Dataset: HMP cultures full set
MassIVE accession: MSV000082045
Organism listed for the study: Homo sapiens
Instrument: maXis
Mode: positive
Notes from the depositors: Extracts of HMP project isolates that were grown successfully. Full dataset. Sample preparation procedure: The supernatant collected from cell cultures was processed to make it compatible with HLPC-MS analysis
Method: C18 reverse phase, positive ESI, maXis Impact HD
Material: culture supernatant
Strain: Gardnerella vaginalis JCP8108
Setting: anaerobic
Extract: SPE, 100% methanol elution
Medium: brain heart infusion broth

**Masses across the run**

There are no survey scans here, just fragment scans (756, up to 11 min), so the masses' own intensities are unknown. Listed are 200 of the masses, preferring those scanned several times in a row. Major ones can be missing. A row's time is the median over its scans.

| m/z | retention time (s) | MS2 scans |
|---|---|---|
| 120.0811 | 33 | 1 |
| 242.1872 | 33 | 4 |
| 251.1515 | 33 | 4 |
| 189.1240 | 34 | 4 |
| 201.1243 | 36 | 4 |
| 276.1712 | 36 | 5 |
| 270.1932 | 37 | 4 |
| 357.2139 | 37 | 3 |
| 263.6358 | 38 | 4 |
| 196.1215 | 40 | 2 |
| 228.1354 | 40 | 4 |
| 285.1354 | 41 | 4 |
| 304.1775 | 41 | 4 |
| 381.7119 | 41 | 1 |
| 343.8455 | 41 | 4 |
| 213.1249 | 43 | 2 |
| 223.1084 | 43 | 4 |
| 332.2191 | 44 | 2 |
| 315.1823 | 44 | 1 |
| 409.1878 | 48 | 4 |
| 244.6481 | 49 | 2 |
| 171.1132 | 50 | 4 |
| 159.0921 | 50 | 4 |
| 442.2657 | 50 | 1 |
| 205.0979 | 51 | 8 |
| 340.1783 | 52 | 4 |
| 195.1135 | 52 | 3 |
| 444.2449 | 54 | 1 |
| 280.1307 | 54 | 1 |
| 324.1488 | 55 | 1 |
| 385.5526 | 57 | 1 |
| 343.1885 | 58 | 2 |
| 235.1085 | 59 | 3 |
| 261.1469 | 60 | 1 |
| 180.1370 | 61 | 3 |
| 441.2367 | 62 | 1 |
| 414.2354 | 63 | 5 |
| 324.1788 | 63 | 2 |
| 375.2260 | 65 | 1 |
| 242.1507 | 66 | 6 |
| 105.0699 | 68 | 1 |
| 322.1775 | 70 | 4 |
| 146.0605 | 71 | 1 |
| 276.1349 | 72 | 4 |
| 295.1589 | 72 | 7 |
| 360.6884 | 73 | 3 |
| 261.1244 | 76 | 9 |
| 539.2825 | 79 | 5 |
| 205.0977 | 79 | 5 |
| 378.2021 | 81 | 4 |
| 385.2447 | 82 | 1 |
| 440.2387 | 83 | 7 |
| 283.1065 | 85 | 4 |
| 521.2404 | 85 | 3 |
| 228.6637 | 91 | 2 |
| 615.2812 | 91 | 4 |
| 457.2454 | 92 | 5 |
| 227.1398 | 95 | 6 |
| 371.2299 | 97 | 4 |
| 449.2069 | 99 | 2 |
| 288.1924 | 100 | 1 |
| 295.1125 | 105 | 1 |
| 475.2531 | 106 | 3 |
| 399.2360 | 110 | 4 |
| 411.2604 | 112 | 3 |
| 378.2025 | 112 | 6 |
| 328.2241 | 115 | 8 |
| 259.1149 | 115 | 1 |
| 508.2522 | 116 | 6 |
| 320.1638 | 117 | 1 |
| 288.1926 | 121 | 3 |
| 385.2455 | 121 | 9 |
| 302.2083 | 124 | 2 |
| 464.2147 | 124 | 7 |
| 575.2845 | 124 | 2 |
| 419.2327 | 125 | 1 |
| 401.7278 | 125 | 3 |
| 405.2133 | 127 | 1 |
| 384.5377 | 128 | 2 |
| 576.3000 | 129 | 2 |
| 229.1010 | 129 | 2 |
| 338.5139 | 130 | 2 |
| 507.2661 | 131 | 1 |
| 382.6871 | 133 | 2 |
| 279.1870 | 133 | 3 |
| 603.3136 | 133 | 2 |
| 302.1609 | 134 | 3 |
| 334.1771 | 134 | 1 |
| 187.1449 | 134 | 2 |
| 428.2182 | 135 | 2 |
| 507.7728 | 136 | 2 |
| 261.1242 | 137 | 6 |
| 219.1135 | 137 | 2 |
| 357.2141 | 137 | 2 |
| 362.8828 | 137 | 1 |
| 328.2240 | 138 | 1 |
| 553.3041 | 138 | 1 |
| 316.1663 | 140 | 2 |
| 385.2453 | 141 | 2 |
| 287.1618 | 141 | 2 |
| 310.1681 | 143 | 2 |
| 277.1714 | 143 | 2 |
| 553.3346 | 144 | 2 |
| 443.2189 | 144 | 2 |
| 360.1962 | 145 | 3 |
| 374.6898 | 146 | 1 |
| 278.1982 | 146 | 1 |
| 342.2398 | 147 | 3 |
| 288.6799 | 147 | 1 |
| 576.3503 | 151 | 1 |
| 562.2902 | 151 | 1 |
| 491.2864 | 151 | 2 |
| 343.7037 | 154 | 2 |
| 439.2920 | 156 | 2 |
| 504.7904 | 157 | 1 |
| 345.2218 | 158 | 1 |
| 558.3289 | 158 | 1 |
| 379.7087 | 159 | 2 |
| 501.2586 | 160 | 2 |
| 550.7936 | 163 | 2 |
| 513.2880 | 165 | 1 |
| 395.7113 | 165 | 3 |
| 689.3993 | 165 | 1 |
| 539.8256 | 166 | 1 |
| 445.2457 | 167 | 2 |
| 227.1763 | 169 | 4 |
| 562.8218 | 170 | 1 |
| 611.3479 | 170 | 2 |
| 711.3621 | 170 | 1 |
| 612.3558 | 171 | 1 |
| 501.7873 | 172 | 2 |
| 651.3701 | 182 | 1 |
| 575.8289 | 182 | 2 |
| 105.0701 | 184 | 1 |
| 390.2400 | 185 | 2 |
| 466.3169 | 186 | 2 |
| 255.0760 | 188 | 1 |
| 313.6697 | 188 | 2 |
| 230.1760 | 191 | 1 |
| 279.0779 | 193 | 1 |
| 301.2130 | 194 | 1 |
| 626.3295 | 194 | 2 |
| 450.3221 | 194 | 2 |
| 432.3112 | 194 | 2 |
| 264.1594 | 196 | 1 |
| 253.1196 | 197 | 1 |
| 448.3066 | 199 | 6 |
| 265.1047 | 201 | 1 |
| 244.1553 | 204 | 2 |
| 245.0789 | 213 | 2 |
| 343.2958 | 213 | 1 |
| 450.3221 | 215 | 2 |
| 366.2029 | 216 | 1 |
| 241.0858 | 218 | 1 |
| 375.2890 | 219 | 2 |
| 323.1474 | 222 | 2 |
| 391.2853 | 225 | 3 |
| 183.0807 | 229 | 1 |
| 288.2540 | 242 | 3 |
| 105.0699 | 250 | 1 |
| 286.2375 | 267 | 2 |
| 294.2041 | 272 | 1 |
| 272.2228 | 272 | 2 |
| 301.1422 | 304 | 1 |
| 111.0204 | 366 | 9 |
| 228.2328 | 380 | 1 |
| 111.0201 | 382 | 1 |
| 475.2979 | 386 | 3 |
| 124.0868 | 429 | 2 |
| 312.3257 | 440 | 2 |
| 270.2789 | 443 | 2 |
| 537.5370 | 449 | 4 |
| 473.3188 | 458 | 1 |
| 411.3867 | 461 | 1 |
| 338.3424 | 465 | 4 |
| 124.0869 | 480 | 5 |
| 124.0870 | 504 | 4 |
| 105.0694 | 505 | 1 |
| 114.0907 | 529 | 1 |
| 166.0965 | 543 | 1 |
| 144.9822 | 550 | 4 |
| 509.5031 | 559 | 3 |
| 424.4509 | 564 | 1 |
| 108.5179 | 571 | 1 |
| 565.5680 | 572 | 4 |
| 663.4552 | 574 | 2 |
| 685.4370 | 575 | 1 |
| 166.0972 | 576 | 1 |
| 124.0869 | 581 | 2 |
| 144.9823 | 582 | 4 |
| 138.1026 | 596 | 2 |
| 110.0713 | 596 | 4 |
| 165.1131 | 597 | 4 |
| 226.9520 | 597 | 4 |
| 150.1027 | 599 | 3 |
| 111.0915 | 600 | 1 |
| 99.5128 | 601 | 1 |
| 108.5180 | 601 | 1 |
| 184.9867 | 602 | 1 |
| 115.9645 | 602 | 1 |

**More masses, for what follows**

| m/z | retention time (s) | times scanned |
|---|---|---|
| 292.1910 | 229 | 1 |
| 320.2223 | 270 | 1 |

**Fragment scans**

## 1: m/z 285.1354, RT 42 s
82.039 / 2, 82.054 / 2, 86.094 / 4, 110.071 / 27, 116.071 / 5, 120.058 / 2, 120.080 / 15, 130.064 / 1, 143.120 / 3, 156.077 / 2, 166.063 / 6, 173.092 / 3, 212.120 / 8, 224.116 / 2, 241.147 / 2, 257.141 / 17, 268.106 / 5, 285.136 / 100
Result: Tentatively CYCLO(-HIS-PHE), O=C1NC(Cc2cnc[nH]2)C(=O)NC1Cc1ccccc1 or a related isomer (C15H16N4O2, [M+H]+). Likely class: Carboxylic acids and derivatives.
Fragment ions: 285.136: C15H17N4O2+ (precursor); 268.106: C15H14N3O2+ loss of NH3; 257.141: C14H17N4O+ loss of CO; 166.063: C7H8N3O2+; 156.077: C6H10N3O2+; 130.064: C9H8N+; 116.071: C5H10NO2+; 110.071: C5H8N3+

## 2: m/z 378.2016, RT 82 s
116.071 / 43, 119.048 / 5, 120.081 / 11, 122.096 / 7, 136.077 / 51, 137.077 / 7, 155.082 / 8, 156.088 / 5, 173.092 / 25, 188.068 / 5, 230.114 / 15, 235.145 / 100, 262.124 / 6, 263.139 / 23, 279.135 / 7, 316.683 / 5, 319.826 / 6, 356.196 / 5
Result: Tentatively Tyr-Val-Pro, CC(C)C(NC(=O)C(N)Cc1ccc(O)cc1)C(=O)N1CCCC1C(=O)O or a related isomer (C19H27N3O5, [M+H]+). Likely class: Carboxylic acids and derivatives.
Fragment ions: 279.135: C14H19N2O4+ loss of C5H9NO; 263.139: C14H19N2O3+; 262.124: C18H16NO+; 235.145: C13H19N2O2+; 230.114: C9H16N3O4+; 188.068: C6H10N3O4+; 173.092: C7H13N2O3+; 155.082: C7H11N2O2+; 122.096: C8H12N+; 119.048: C8H7O+; 116.071: C5H10NO2+

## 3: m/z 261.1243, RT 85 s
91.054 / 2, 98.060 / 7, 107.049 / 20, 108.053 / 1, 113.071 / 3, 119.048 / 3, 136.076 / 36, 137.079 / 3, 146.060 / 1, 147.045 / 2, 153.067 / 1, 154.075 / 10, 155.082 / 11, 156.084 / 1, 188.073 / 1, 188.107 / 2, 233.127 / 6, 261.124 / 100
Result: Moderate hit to cyclo(tyrosyl-prolyl), c1(O)ccc(CC2N=C(O)C3CCCN3C2=O)cc1; C14H16N2O3 as [M+H]+. The formula is firmer than the structure. Belongs to Carboxylic acids and derivatives.
Fragment ions: 261.124: C14H17N2O3+ (precursor); 233.127: C13H17N2O2+ loss of CO; 188.107: C12H14NO+ loss of C2H3NO2; 155.082: C7H11N2O2+; 154.075: C7H10N2O2+•; 147.045: C9H7O2+; 136.076: C8H10NO+; 119.048: C8H7O+; 113.071: C5H9N2O+; 107.049: C7H7O+; 98.060: C5H8NO+; 91.054: C7H7+

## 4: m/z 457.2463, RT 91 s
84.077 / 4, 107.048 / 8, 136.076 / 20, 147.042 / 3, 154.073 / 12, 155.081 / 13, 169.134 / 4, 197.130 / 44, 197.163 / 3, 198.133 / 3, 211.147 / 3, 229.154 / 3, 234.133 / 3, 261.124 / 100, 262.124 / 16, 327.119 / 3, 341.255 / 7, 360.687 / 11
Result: Tentatively Mabetailiamide, CC(C)C1NC(=O)C2CCCN2C(=O)C(Cc2ccc(O)cc2)NC(=O)C2CCCN2C1=O or a related isomer (C24H32N4O5, [M+H]+). Likely class: Carboxylic acids and derivatives.
Fragment ions: 261.124: C14H17N2O3+; 155.081: C7H11N2O2+; 154.073: C7H10N2O2+•; 136.076: C8H10NO+; 107.048: C7H7O+

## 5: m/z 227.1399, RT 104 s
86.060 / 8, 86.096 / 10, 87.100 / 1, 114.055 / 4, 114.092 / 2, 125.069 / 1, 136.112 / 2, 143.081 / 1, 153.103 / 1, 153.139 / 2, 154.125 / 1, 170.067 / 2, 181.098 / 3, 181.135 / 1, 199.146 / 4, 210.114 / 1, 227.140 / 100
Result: Neutral formula C11H18N2O3 ([M+H]+); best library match cyclo(L-Leu-L-4-Hyp), SMILES CC(C)CC1NC(=O)C2CC(O)CN2C1=O. A positional isomer or stereoisomer could give the same spectrum. Belongs to Carboxylic acids and derivatives.
Fragment ions: 227.140: C11H19N2O3+ (precursor); 181.135: C10H17N2O+ loss of CH2O2; 153.139: C9H17N2+ loss of C2H2O3; 143.081: C6H11N2O2+ loss of C5H8O; 136.112: C9H14N+ loss of C2H5NO3; 114.092: C6H12NO+; 114.055: C5H8NO2+; 86.096: C5H12N+; 86.060: C4H8NO+

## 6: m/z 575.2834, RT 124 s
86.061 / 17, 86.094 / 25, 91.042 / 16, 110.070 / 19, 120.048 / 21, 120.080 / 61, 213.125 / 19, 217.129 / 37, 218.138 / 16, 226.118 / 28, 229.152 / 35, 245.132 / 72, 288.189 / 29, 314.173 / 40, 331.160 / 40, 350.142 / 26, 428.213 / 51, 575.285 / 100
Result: Tentatively NC(=O)CCC(NC(=O)C1CCCN1C(=O)C1CCCN1C(=O)C(N)Cc1ccccc1)C(=O)NC(CO)C(=O)O or a related isomer (C27H38N6O8, [M+H]+). Likely class: Polypeptides. A better scan would help confirm this.
Fragment ions: 575.285: C27H39N6O8+ (precursor); 428.213: C18H30N5O7+; 245.132: C19H17+; 226.118: C10H16N3O3+; 218.138: C10H20NO4+; 217.129: C8H17N4O3+; 213.125: C13H15N3+•; 91.042: C6H5N+•; 86.061: C4H8NO+

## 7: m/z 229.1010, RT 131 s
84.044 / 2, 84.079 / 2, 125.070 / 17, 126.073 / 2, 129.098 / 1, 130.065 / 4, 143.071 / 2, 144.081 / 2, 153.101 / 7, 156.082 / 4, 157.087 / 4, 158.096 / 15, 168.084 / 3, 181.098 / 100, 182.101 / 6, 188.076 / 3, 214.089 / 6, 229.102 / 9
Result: Tentatively cyclo(methionylpropyl), CSCCC1NC(=O)C2CCCN2C1=O or a related isomer (C10H16N2O2S, [M+H]+). Likely class: Carboxylic acids and derivatives.
Fragment ions: 229.102: C10H17N2O2S+ (precursor); 181.098: C9H13N2O2+ loss of CH4S; 153.101: C8H13N2O+ loss of C2H4OS; 130.065: C9H8N+; 125.070: C6H9N2O+

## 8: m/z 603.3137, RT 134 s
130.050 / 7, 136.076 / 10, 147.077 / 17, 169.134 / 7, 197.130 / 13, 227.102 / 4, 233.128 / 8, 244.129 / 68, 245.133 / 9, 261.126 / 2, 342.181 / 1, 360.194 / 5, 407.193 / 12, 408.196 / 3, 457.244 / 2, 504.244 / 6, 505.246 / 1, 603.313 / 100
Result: Likely CC(C)C(N)C(=O)N1CCCC1C(=O)NC(Cc1ccc(O)cc1)C(=O)N1CCCC1C(=O)NC(CCC(N)=O)C(=O)O or a close isomer (C29H42N6O8, [M+H]+). Likely class: Polypeptides.
Fragment ions: 603.313: C29H43N6O8+ (precursor); 504.244: C24H34N5O7+ loss of C5H9NO; 407.193: C19H27N4O6+; 244.129: C10H18N3O4+; 233.128: C13H17N2O2+; 227.102: C10H15N2O4+; 197.130: C10H17N2O2+; 169.134: C9H17N2O+; 147.077: C5H11N2O3+; 136.076: C8H10NO+; 130.050: C5H8NO3+

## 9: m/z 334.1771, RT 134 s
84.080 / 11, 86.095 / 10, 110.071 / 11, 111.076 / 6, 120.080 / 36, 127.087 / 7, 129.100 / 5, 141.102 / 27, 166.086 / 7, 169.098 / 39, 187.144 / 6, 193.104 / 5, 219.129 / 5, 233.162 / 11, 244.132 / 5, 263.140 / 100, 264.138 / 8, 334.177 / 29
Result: Likely Ala-Pro-Phe, CC(N)C(=O)N1CCCC1C(=O)NC(Cc1ccccc1)C(=O)O or a close isomer (C17H23N3O4, [M+H]+). Likely class: Polypeptides.
Fragment ions: 334.177: C17H24N3O4+ (precursor); 263.140: C14H19N2O3+ loss of C3H5NO; 244.132: C15H18NO2+ loss of C2H6N2O2; 187.144: C9H19N2O2+; 169.098: C8H13N2O2+; 166.086: C9H12NO2+; 141.102: C7H13N2O+; 127.087: C6H11N2O+; 110.071: C5H8N3+; 86.095: C5H12N+; 84.080: C5H10N+

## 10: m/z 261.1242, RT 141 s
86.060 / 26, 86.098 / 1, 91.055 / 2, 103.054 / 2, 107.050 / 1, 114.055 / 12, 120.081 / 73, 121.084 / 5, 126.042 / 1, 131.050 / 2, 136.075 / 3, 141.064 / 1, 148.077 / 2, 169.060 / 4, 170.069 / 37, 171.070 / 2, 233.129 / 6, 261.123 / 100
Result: Level 3: C14H16N2O3 | [M+H]+ | cyclo(Phe-4-Hyp) or isomer | O=C1NC(Cc2ccccc2)C(=O)N2CC(O)CC12. Class: Organic acids and derivatives / Carboxylic acids and derivatives.
Fragment ions: 261.123: C14H17N2O3+ (precursor); 233.129: C13H17N2O2+ loss of CO; 170.069: C7H10N2O3+•; 131.050: C9H7O+; 114.055: C5H8NO2+; 103.054: C8H7+

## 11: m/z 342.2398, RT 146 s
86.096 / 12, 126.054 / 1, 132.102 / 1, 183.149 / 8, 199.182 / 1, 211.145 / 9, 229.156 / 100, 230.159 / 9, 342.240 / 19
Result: diprotin A, C17H31N3O4, [M+H]+, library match (level 2). SMILES C(N)(C(=O)N1CCCC1C(=O)NC(C(=O)O)C(C)CC)C(C)CC Regioisomers cannot be ruled out by MS2. Belongs to Organic acids and derivatives / Carboxylic acids and derivatives.
Fragment ions: 342.240: C17H32N3O4+ (precursor); 229.156: C11H21N2O3+; 211.145: C11H19N2O2+; 183.149: C10H19N2O+; 132.102: C6H14NO2+; 126.054: C6H8NO2+; 86.096: C5H12N+

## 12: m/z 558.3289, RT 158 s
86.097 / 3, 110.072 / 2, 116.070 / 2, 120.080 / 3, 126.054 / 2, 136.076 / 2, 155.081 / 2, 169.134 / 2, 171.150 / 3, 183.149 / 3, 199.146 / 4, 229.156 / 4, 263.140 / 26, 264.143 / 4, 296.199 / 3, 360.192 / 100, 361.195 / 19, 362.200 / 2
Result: Likely CC(C)C(N)C(=O)NC(C(=O)N1CCCC1C(=O)N1CCCC1C(=O)NC(Cc1ccccc1)C(=O)O)C(C)C or a close isomer (C29H43N5O6, [M+H]+). Likely class: Polypeptides.
Fragment ions: 360.192: C19H26N3O4+; 263.140: C14H19N2O3+

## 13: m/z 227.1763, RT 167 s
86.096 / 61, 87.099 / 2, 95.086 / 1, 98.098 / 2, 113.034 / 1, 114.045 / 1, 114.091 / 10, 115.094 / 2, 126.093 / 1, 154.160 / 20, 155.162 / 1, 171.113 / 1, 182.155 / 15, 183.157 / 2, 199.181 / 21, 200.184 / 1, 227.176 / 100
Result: Tentatively Cyclo(L-leucyl-leucyl), CC(C)CC1NC(=O)C(CC(C)C)NC1=O or a related isomer (C12H22N2O2, [M+H]+). Likely class: Carboxylic acids and derivatives.
Fragment ions: 227.176: C12H23N2O2+ (precursor); 199.181: C11H23N2O+ loss of CO; 182.155: C11H20NO+ loss of CH3NO; 154.160: C10H20N+ loss of C2H3NO2; 114.091: C6H12NO+; 86.096: C5H12N+

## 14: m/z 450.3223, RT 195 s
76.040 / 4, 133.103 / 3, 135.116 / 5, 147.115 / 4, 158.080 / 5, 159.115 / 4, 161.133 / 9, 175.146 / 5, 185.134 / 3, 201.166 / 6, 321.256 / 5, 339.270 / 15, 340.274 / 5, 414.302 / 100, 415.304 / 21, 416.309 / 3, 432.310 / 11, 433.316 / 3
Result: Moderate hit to Glycoursodeoxycholic acid, C12CCC3(C)C(C(C)CCC(=O)NCC(=O)O)CCC3C1C(O)CC1CC(O)CCC12C; C26H43NO5 as [M+H]+. The formula is firmer than the structure. The spectrum does not separate it from glycodeoxycholic acid (CC(CCC(=O)NCC(=O)O)C1CCC2C3CCC4CC(O)CCC4(C)C3CC(O)C12C). Class: Lipids and lipid-like molecules / Steroids and steroid derivatives.
Fragment ions: 432.310: C26H42NO4+ loss of H2O; 414.302: C26H40NO3+ loss of 2 H2O; 339.270: C24H35O+; 321.256: C24H33+; 161.133: C12H17+; 158.080: C7H12NO3+; 135.116: C10H15+

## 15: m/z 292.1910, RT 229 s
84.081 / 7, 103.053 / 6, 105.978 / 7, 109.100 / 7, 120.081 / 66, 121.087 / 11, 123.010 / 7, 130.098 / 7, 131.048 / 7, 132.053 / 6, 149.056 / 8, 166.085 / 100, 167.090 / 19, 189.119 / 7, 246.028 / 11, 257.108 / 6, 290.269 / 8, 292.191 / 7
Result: [M+H]+ of C17H25NO3; best candidate, uncertain: Phe-C8:0, CCCCCCCC(=O)NC(Cc1ccccc1)C(=O)O. Likely class: Carboxylic acids and derivatives.
Candidates for C17H25NO3 [M+H]+, with the chance of each: Phe-C8:0, CCCCCCCC(=O)NC(Cc1ccccc1)C(=O)O (0.59); none of these (0.41)
Fragment ions: 292.191: C17H26NO3+ (precursor); 166.085: C9H12NO2+; 131.048: C9H7O+; 121.087: C5H13O3+; 109.100: C8H13+; 84.081: C5H10N+

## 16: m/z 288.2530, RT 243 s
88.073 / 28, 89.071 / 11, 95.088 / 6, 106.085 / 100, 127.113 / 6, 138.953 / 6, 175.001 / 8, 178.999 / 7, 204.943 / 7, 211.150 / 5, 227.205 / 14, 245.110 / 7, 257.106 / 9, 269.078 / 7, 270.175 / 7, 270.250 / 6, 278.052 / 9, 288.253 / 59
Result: Tentatively Lauryl diethanolamide, CCCCCCCCCCCC(=O)N(CCO)CCO or a related isomer (C16H33NO3, [M+H]+). A better scan would help confirm this.
Candidates for C16H33NO3 [M+H]+, with the chance of each: Lauryl diethanolamide, CCCCCCCCCCCC(=O)N(CCO)CCO (0.35); none of these (0.65)
Fragment ions: 288.253: C16H34NO3+ (precursor); 106.085: C4H12NO2+

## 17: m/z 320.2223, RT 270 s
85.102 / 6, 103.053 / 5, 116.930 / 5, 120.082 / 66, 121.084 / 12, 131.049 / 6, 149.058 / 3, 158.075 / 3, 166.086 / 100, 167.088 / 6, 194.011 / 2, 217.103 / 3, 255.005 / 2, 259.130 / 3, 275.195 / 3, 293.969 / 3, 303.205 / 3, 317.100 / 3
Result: [M+H]+ of C19H29NO3, probably Phe-C10:0, CCCCCCCCCC(=O)NC(Cc1ccccc1)C(=O)O. Likely class: Carboxylic acids and derivatives.
Candidates for C19H29NO3 [M+H]+, with the chance of each: Phe-C10:0, CCCCCCCCCC(=O)NC(Cc1ccccc1)C(=O)O (0.76); none of these (0.24)
Fragment ions: 166.086: C9H12NO2+; 131.049: C9H7O+; 103.053: C8H7+; 85.102: C6H13+

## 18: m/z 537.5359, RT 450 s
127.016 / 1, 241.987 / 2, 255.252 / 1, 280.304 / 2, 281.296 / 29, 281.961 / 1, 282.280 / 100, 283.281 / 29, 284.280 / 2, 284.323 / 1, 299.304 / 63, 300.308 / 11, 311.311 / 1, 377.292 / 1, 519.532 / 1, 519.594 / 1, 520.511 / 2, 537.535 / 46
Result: Tentatively N-[2-(hexadecanoylamino)ethyl]hexadecanamide, CCCCCCCCCCCCCCCC(=O)NCCNC(=O)CCCCCCCCCCCCCCC or a related isomer (C34H68N2O2, [M+H]+). Likely class: Fatty Acyls.
Fragment ions: 537.535: C34H69N2O2+ (precursor); 299.304: C18H39N2O+; 282.280: C18H36NO+; 281.296: C18H37N2+

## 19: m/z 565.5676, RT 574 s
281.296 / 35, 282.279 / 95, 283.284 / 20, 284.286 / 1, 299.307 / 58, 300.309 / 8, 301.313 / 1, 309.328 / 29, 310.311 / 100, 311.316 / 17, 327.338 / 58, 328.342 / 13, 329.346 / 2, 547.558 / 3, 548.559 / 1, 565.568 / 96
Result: Likely N-[2-(hexadecanoylamino)ethyl]octadecanamide, CCCCCCCCCCCCCCCCCC(=O)NCCNC(=O)CCCCCCCCCCCCCCC or a close isomer (C36H72N2O2, [M+H]+). Likely class: Fatty Acyls.
Fragment ions: 565.568: C36H73N2O2+ (precursor); 327.338: C20H43N2O+; 310.311: C20H40NO+; 309.328: C20H41N2+; 299.307: C18H39N2O+; 282.279: C18H36NO+; 281.296: C18H37N2+

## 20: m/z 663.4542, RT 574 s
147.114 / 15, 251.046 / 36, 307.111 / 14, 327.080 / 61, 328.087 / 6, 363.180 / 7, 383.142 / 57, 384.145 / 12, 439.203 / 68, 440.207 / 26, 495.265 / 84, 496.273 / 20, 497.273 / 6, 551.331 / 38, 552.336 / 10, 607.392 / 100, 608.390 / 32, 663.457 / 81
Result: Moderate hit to Tris(2,4-di-tert-butylphenyl)phosphate, CC(C)(C)c1ccc(OP(=O)(Oc2ccc(C(C)(C)C)cc2C(C)(C)C)Oc2ccc(C(C)(C)C)cc2C(C)(C)C)c(C(C)(C)C)c1; C42H63O4P as [M+H]+. The formula is firmer than the structure. Belongs to Organic phosphoric acids and derivatives.
Fragment ions: 663.457: C42H64O4P+ (precursor); 607.392: C38H56O4P+ loss of C4H8; 551.331: C34H48O4P+; 496.273: C30H41O4P+•; 495.265: C30H40O4P+; 439.203: C26H32O4P+; 383.142: C22H24O4P+

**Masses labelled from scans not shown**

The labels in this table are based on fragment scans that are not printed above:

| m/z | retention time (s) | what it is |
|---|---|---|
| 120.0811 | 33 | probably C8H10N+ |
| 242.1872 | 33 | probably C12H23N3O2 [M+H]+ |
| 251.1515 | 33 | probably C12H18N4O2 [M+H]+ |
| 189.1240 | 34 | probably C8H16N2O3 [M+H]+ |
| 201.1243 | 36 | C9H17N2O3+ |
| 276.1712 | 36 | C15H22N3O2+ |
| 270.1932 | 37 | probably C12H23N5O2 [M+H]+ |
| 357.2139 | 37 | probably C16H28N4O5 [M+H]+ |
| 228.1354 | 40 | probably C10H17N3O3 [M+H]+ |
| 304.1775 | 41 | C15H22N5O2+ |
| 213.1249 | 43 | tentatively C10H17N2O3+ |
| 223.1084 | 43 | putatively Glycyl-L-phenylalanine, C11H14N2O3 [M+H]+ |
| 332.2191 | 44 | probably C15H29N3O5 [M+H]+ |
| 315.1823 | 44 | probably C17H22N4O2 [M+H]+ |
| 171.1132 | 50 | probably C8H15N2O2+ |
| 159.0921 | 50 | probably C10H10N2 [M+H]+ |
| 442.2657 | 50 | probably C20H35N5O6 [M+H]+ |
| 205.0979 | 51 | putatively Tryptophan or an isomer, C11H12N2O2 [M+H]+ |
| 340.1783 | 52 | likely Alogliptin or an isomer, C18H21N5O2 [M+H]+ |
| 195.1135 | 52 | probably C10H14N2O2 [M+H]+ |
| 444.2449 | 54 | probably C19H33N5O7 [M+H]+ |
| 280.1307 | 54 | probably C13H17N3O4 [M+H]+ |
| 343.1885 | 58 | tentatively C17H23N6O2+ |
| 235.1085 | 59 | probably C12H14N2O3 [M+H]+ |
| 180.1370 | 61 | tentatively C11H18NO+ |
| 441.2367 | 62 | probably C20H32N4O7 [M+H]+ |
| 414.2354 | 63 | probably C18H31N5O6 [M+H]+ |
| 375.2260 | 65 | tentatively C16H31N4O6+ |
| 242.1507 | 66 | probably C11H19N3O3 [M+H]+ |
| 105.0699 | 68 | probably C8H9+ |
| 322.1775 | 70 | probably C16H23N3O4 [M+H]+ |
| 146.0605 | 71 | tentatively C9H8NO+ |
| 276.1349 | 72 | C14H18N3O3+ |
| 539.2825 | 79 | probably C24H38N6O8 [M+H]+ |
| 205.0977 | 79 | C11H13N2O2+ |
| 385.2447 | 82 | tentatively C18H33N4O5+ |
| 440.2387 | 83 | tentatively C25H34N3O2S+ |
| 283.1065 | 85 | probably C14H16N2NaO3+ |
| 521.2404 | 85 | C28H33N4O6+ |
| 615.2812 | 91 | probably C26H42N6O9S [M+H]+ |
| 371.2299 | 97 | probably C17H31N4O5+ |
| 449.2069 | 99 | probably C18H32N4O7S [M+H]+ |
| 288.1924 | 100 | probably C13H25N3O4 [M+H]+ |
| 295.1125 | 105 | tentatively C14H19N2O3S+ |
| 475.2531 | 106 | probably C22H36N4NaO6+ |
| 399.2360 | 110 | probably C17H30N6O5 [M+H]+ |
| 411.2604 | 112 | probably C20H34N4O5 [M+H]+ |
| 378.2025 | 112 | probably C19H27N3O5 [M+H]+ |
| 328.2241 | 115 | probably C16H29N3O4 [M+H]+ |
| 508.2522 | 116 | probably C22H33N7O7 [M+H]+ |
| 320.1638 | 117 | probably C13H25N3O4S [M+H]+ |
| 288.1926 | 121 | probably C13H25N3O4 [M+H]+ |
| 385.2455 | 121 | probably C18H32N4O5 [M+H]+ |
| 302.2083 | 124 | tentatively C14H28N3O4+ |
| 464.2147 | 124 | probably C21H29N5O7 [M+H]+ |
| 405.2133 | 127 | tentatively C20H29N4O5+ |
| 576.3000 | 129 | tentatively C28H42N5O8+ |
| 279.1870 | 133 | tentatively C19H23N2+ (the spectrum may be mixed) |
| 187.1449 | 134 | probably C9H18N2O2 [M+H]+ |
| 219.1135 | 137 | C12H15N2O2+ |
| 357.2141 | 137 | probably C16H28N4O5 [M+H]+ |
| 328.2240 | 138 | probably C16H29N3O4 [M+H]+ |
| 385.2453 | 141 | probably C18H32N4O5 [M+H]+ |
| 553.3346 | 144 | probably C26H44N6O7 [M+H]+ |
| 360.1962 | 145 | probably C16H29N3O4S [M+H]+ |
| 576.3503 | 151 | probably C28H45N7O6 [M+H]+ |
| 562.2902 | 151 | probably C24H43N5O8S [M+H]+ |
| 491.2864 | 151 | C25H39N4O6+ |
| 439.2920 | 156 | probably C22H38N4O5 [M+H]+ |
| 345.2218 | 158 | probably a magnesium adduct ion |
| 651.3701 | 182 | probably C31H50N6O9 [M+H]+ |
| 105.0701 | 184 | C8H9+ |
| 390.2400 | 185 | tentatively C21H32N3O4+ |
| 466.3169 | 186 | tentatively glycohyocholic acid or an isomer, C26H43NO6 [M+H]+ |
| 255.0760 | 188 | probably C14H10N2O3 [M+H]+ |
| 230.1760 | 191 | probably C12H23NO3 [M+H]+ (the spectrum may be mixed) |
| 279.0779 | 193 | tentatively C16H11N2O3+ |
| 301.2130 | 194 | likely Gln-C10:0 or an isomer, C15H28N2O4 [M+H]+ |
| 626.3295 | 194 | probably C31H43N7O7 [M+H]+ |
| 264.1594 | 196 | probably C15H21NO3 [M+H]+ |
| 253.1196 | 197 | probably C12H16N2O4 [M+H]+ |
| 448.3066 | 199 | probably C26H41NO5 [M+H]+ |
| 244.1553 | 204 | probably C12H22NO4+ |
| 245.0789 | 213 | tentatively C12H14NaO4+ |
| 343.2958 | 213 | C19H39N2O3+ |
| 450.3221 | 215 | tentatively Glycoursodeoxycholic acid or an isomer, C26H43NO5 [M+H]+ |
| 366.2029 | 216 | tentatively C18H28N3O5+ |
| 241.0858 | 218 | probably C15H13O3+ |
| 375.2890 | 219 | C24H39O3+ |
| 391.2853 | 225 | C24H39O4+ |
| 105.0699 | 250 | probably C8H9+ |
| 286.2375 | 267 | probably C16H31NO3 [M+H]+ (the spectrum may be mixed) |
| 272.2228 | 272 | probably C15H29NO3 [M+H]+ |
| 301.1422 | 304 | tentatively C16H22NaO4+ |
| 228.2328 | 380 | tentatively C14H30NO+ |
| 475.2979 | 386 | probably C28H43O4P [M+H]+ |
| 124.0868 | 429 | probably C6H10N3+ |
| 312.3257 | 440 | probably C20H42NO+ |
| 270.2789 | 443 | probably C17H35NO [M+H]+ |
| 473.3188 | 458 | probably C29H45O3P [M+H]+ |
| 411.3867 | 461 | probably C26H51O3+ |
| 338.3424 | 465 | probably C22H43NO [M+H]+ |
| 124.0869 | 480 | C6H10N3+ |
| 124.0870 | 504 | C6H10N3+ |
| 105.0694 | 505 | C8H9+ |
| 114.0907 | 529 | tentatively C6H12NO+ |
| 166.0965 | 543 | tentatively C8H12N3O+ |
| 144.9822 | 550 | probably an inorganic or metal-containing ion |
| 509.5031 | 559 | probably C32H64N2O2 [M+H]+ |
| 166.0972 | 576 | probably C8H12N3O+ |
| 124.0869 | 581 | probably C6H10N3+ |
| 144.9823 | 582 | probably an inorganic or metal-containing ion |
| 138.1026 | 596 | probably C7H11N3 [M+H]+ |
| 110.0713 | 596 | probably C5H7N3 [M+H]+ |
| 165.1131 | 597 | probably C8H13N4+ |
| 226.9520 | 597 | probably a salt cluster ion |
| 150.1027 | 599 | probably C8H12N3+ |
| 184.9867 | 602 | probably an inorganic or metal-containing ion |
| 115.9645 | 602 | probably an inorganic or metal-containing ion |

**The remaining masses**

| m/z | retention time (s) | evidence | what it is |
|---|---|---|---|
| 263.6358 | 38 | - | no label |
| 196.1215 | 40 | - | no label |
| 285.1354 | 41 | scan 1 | tentatively CYCLO(-HIS-PHE) or an isomer, C15H16N4O2 [M+H]+ |
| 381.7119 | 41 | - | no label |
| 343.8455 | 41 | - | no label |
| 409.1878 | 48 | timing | probably [2M+H]+ of the molecule that gives 205.0979 (putatively Tryptophan or an isomer) |
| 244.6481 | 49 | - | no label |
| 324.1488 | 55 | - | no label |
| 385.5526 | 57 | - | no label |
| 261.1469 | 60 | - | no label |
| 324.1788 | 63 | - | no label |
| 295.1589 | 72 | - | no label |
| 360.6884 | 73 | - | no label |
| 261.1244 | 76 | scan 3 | tentatively cyclo(tyrosyl-prolyl) or an isomer, C14H16N2O3 [M+H]+ |
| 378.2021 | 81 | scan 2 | tentatively Tyr-Val-Pro or an isomer, C19H27N3O5 [M+H]+ |
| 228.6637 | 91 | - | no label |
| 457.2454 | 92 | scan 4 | tentatively Mabetailiamide or an isomer, C24H32N4O5 [M+H]+ |
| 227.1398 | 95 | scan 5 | putatively cyclo(L-Leu-L-4-Hyp) or an isomer, C11H18N2O3 [M+H]+ |
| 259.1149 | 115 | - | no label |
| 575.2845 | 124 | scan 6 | tentatively NC(=O)CCC(NC(=O)C1CCCN1C(=O)C1CCCN1C(=O)C(N)Cc1ccccc1)C(=O)NC(CO)C(=O)O or an isomer, C27H38N6O8 [M+H]+ |
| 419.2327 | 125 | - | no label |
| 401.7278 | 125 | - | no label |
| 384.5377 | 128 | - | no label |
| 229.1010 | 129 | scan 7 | tentatively cyclo(methionylpropyl) or an isomer, C10H16N2O2S [M+H]+ |
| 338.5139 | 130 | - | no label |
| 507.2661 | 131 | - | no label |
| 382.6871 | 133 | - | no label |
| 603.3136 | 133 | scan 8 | likely CC(C)C(N)C(=O)N1CCCC1C(=O)NC(Cc1ccc(O)cc1)C(=O)N1CCCC1C(=O)NC(CCC(N)=O)C(=O)O or an isomer, C29H42N6O8 [M+H]+ |
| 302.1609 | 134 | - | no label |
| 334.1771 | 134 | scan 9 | likely Ala-Pro-Phe or an isomer, C17H23N3O4 [M+H]+ |
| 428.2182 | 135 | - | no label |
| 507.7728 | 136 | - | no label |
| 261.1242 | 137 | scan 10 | tentatively cyclo(Phe-4-Hyp) or an isomer, C14H16N2O3 [M+H]+ |
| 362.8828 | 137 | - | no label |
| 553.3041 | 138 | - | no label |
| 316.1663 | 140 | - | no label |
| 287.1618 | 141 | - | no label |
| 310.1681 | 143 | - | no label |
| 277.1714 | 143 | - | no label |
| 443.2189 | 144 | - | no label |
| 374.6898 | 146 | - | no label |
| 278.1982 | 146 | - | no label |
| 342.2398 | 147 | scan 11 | putatively diprotin A or an isomer, C17H31N3O4 [M+H]+ |
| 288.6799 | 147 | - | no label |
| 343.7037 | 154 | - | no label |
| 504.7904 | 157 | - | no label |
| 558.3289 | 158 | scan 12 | likely CC(C)C(N)C(=O)NC(C(=O)N1CCCC1C(=O)N1CCCC1C(=O)NC(Cc1ccccc1)C(=O)O)C(C)C or an isomer, C29H43N5O6 [M+H]+ |
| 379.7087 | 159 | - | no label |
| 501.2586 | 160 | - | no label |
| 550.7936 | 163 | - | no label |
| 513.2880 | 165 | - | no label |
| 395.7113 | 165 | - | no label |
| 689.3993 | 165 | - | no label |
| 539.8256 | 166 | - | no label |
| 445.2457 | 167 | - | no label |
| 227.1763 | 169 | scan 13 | tentatively Cyclo(L-leucyl-leucyl) or an isomer, C12H22N2O2 [M+H]+ |
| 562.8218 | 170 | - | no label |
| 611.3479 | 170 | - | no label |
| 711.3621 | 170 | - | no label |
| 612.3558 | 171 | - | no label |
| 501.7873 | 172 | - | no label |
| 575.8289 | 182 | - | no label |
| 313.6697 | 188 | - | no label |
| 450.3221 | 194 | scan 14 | tentatively Glycoursodeoxycholic acid or an isomer, C26H43NO5 [M+H]+ |
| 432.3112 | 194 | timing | probably [M+H-H2O]+ of the molecule that gives 450.3221 (tentatively Glycoursodeoxycholic acid or an isomer) |
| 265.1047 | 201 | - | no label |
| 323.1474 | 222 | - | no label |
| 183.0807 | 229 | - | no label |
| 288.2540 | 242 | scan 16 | tentatively Lauryl diethanolamide or an isomer, C16H33NO3 [M+H]+, usually a lab contaminant |
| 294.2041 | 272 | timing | probably [M+Na]+ of the molecule that gives 272.2228 (C15H29NO3) |
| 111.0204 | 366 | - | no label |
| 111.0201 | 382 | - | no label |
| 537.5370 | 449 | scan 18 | tentatively N-[2-(hexadecanoylamino)ethyl]hexadecanamide or an isomer, C34H68N2O2 [M+H]+, usually a lab contaminant |
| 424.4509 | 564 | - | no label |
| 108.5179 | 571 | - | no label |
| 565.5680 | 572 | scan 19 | likely N-[2-(hexadecanoylamino)ethyl]octadecanamide or an isomer, C36H72N2O2 [M+H]+, usually a lab contaminant |
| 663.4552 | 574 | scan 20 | tentatively Tris(2,4-di-tert-butylphenyl)phosphate or an isomer, C42H63O4P [M+H]+, usually a lab contaminant |
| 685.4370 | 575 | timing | probably [M+Na]+ of the molecule that gives 663.4552 (tentatively Tris(2,4-di-tert-butylphenyl)phosphate or an isomer), usually a lab contaminant |
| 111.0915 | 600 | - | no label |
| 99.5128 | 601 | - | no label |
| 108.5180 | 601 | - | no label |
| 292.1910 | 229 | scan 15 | tentatively Phe-C8:0, C17H25NO3 [M+H]+ |
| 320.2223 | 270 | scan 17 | likely Phe-C10:0, C19H29NO3 [M+H]+ |

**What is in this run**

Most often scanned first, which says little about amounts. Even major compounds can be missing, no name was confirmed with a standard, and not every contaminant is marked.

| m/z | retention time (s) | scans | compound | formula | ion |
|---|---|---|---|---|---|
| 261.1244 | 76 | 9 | tentatively cyclo(tyrosyl-prolyl) or an isomer | C14H16N2O3 | [M+H]+ |
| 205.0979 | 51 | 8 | putatively Tryptophan or an isomer | C11H12N2O2 | [M+H]+ |
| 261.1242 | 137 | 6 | tentatively cyclo(Phe-4-Hyp) or an isomer | C14H16N2O3 | [M+H]+ |
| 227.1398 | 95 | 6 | putatively cyclo(L-Leu-L-4-Hyp) or an isomer | C11H18N2O3 | [M+H]+ |
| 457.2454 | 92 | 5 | tentatively Mabetailiamide or an isomer | C24H32N4O5 | [M+H]+ |
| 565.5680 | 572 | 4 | likely N-[2-(hexadecanoylamino)ethyl]octadecanamide or an isomer, usually a lab contaminant | C36H72N2O2 | [M+H]+ |
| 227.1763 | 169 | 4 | tentatively Cyclo(L-leucyl-leucyl) or an isomer | C12H22N2O2 | [M+H]+ |
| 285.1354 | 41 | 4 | tentatively CYCLO(-HIS-PHE) or an isomer | C15H16N4O2 | [M+H]+ |
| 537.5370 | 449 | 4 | tentatively N-[2-(hexadecanoylamino)ethyl]hexadecanamide or an isomer, usually a lab contaminant | C34H68N2O2 | [M+H]+ |
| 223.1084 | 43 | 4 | putatively Glycyl-L-phenylalanine | C11H14N2O3 | [M+H]+ |
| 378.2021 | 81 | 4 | tentatively Tyr-Val-Pro or an isomer | C19H27N3O5 | [M+H]+ |
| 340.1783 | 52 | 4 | likely Alogliptin or an isomer | C18H21N5O2 | [M+H]+ |
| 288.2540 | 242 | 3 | tentatively Lauryl diethanolamide or an isomer, usually a lab contaminant | C16H33NO3 | [M+H]+ |
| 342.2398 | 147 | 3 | putatively diprotin A or an isomer | C17H31N3O4 | [M+H]+ |
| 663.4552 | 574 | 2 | tentatively Tris(2,4-di-tert-butylphenyl)phosphate or an isomer, usually a lab contaminant | C42H63O4P | [M+H]+ |
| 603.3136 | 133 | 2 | likely CC(C)C(N)C(=O)N1CCCC1C(=O)NC(Cc1ccc(O)cc1)C(=O)N1CCCC1C(=O)NC(CCC(N)=O)C(=O)O or an isomer | C29H42N6O8 | [M+H]+ |
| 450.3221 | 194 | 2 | tentatively Glycoursodeoxycholic acid or an isomer | C26H43NO5 | [M+H]+ |
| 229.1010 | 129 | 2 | tentatively cyclo(methionylpropyl) or an isomer | C10H16N2O2S | [M+H]+ |
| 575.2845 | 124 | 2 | tentatively NC(=O)CCC(NC(=O)C1CCCN1C(=O)C1CCCN1C(=O)C(N)Cc1ccccc1)C(=O)NC(CO)C(=O)O or an isomer | C27H38N6O8 | [M+H]+ |
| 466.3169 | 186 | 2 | tentatively glycohyocholic acid or an isomer | C26H43NO6 | [M+H]+ |
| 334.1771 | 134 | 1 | likely Ala-Pro-Phe or an isomer | C17H23N3O4 | [M+H]+ |
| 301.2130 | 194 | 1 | likely Gln-C10:0 or an isomer | C15H28N2O4 | [M+H]+ |
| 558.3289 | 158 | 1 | likely CC(C)C(N)C(=O)NC(C(=O)N1CCCC1C(=O)N1CCCC1C(=O)NC(Cc1ccccc1)C(=O)O)C(C)C or an isomer | C29H43N5O6 | [M+H]+ |
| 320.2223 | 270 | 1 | likely Phe-C10:0 | C19H29NO3 | [M+H]+ |
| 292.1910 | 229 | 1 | tentatively Phe-C8:0 | C17H25NO3 | [M+H]+ |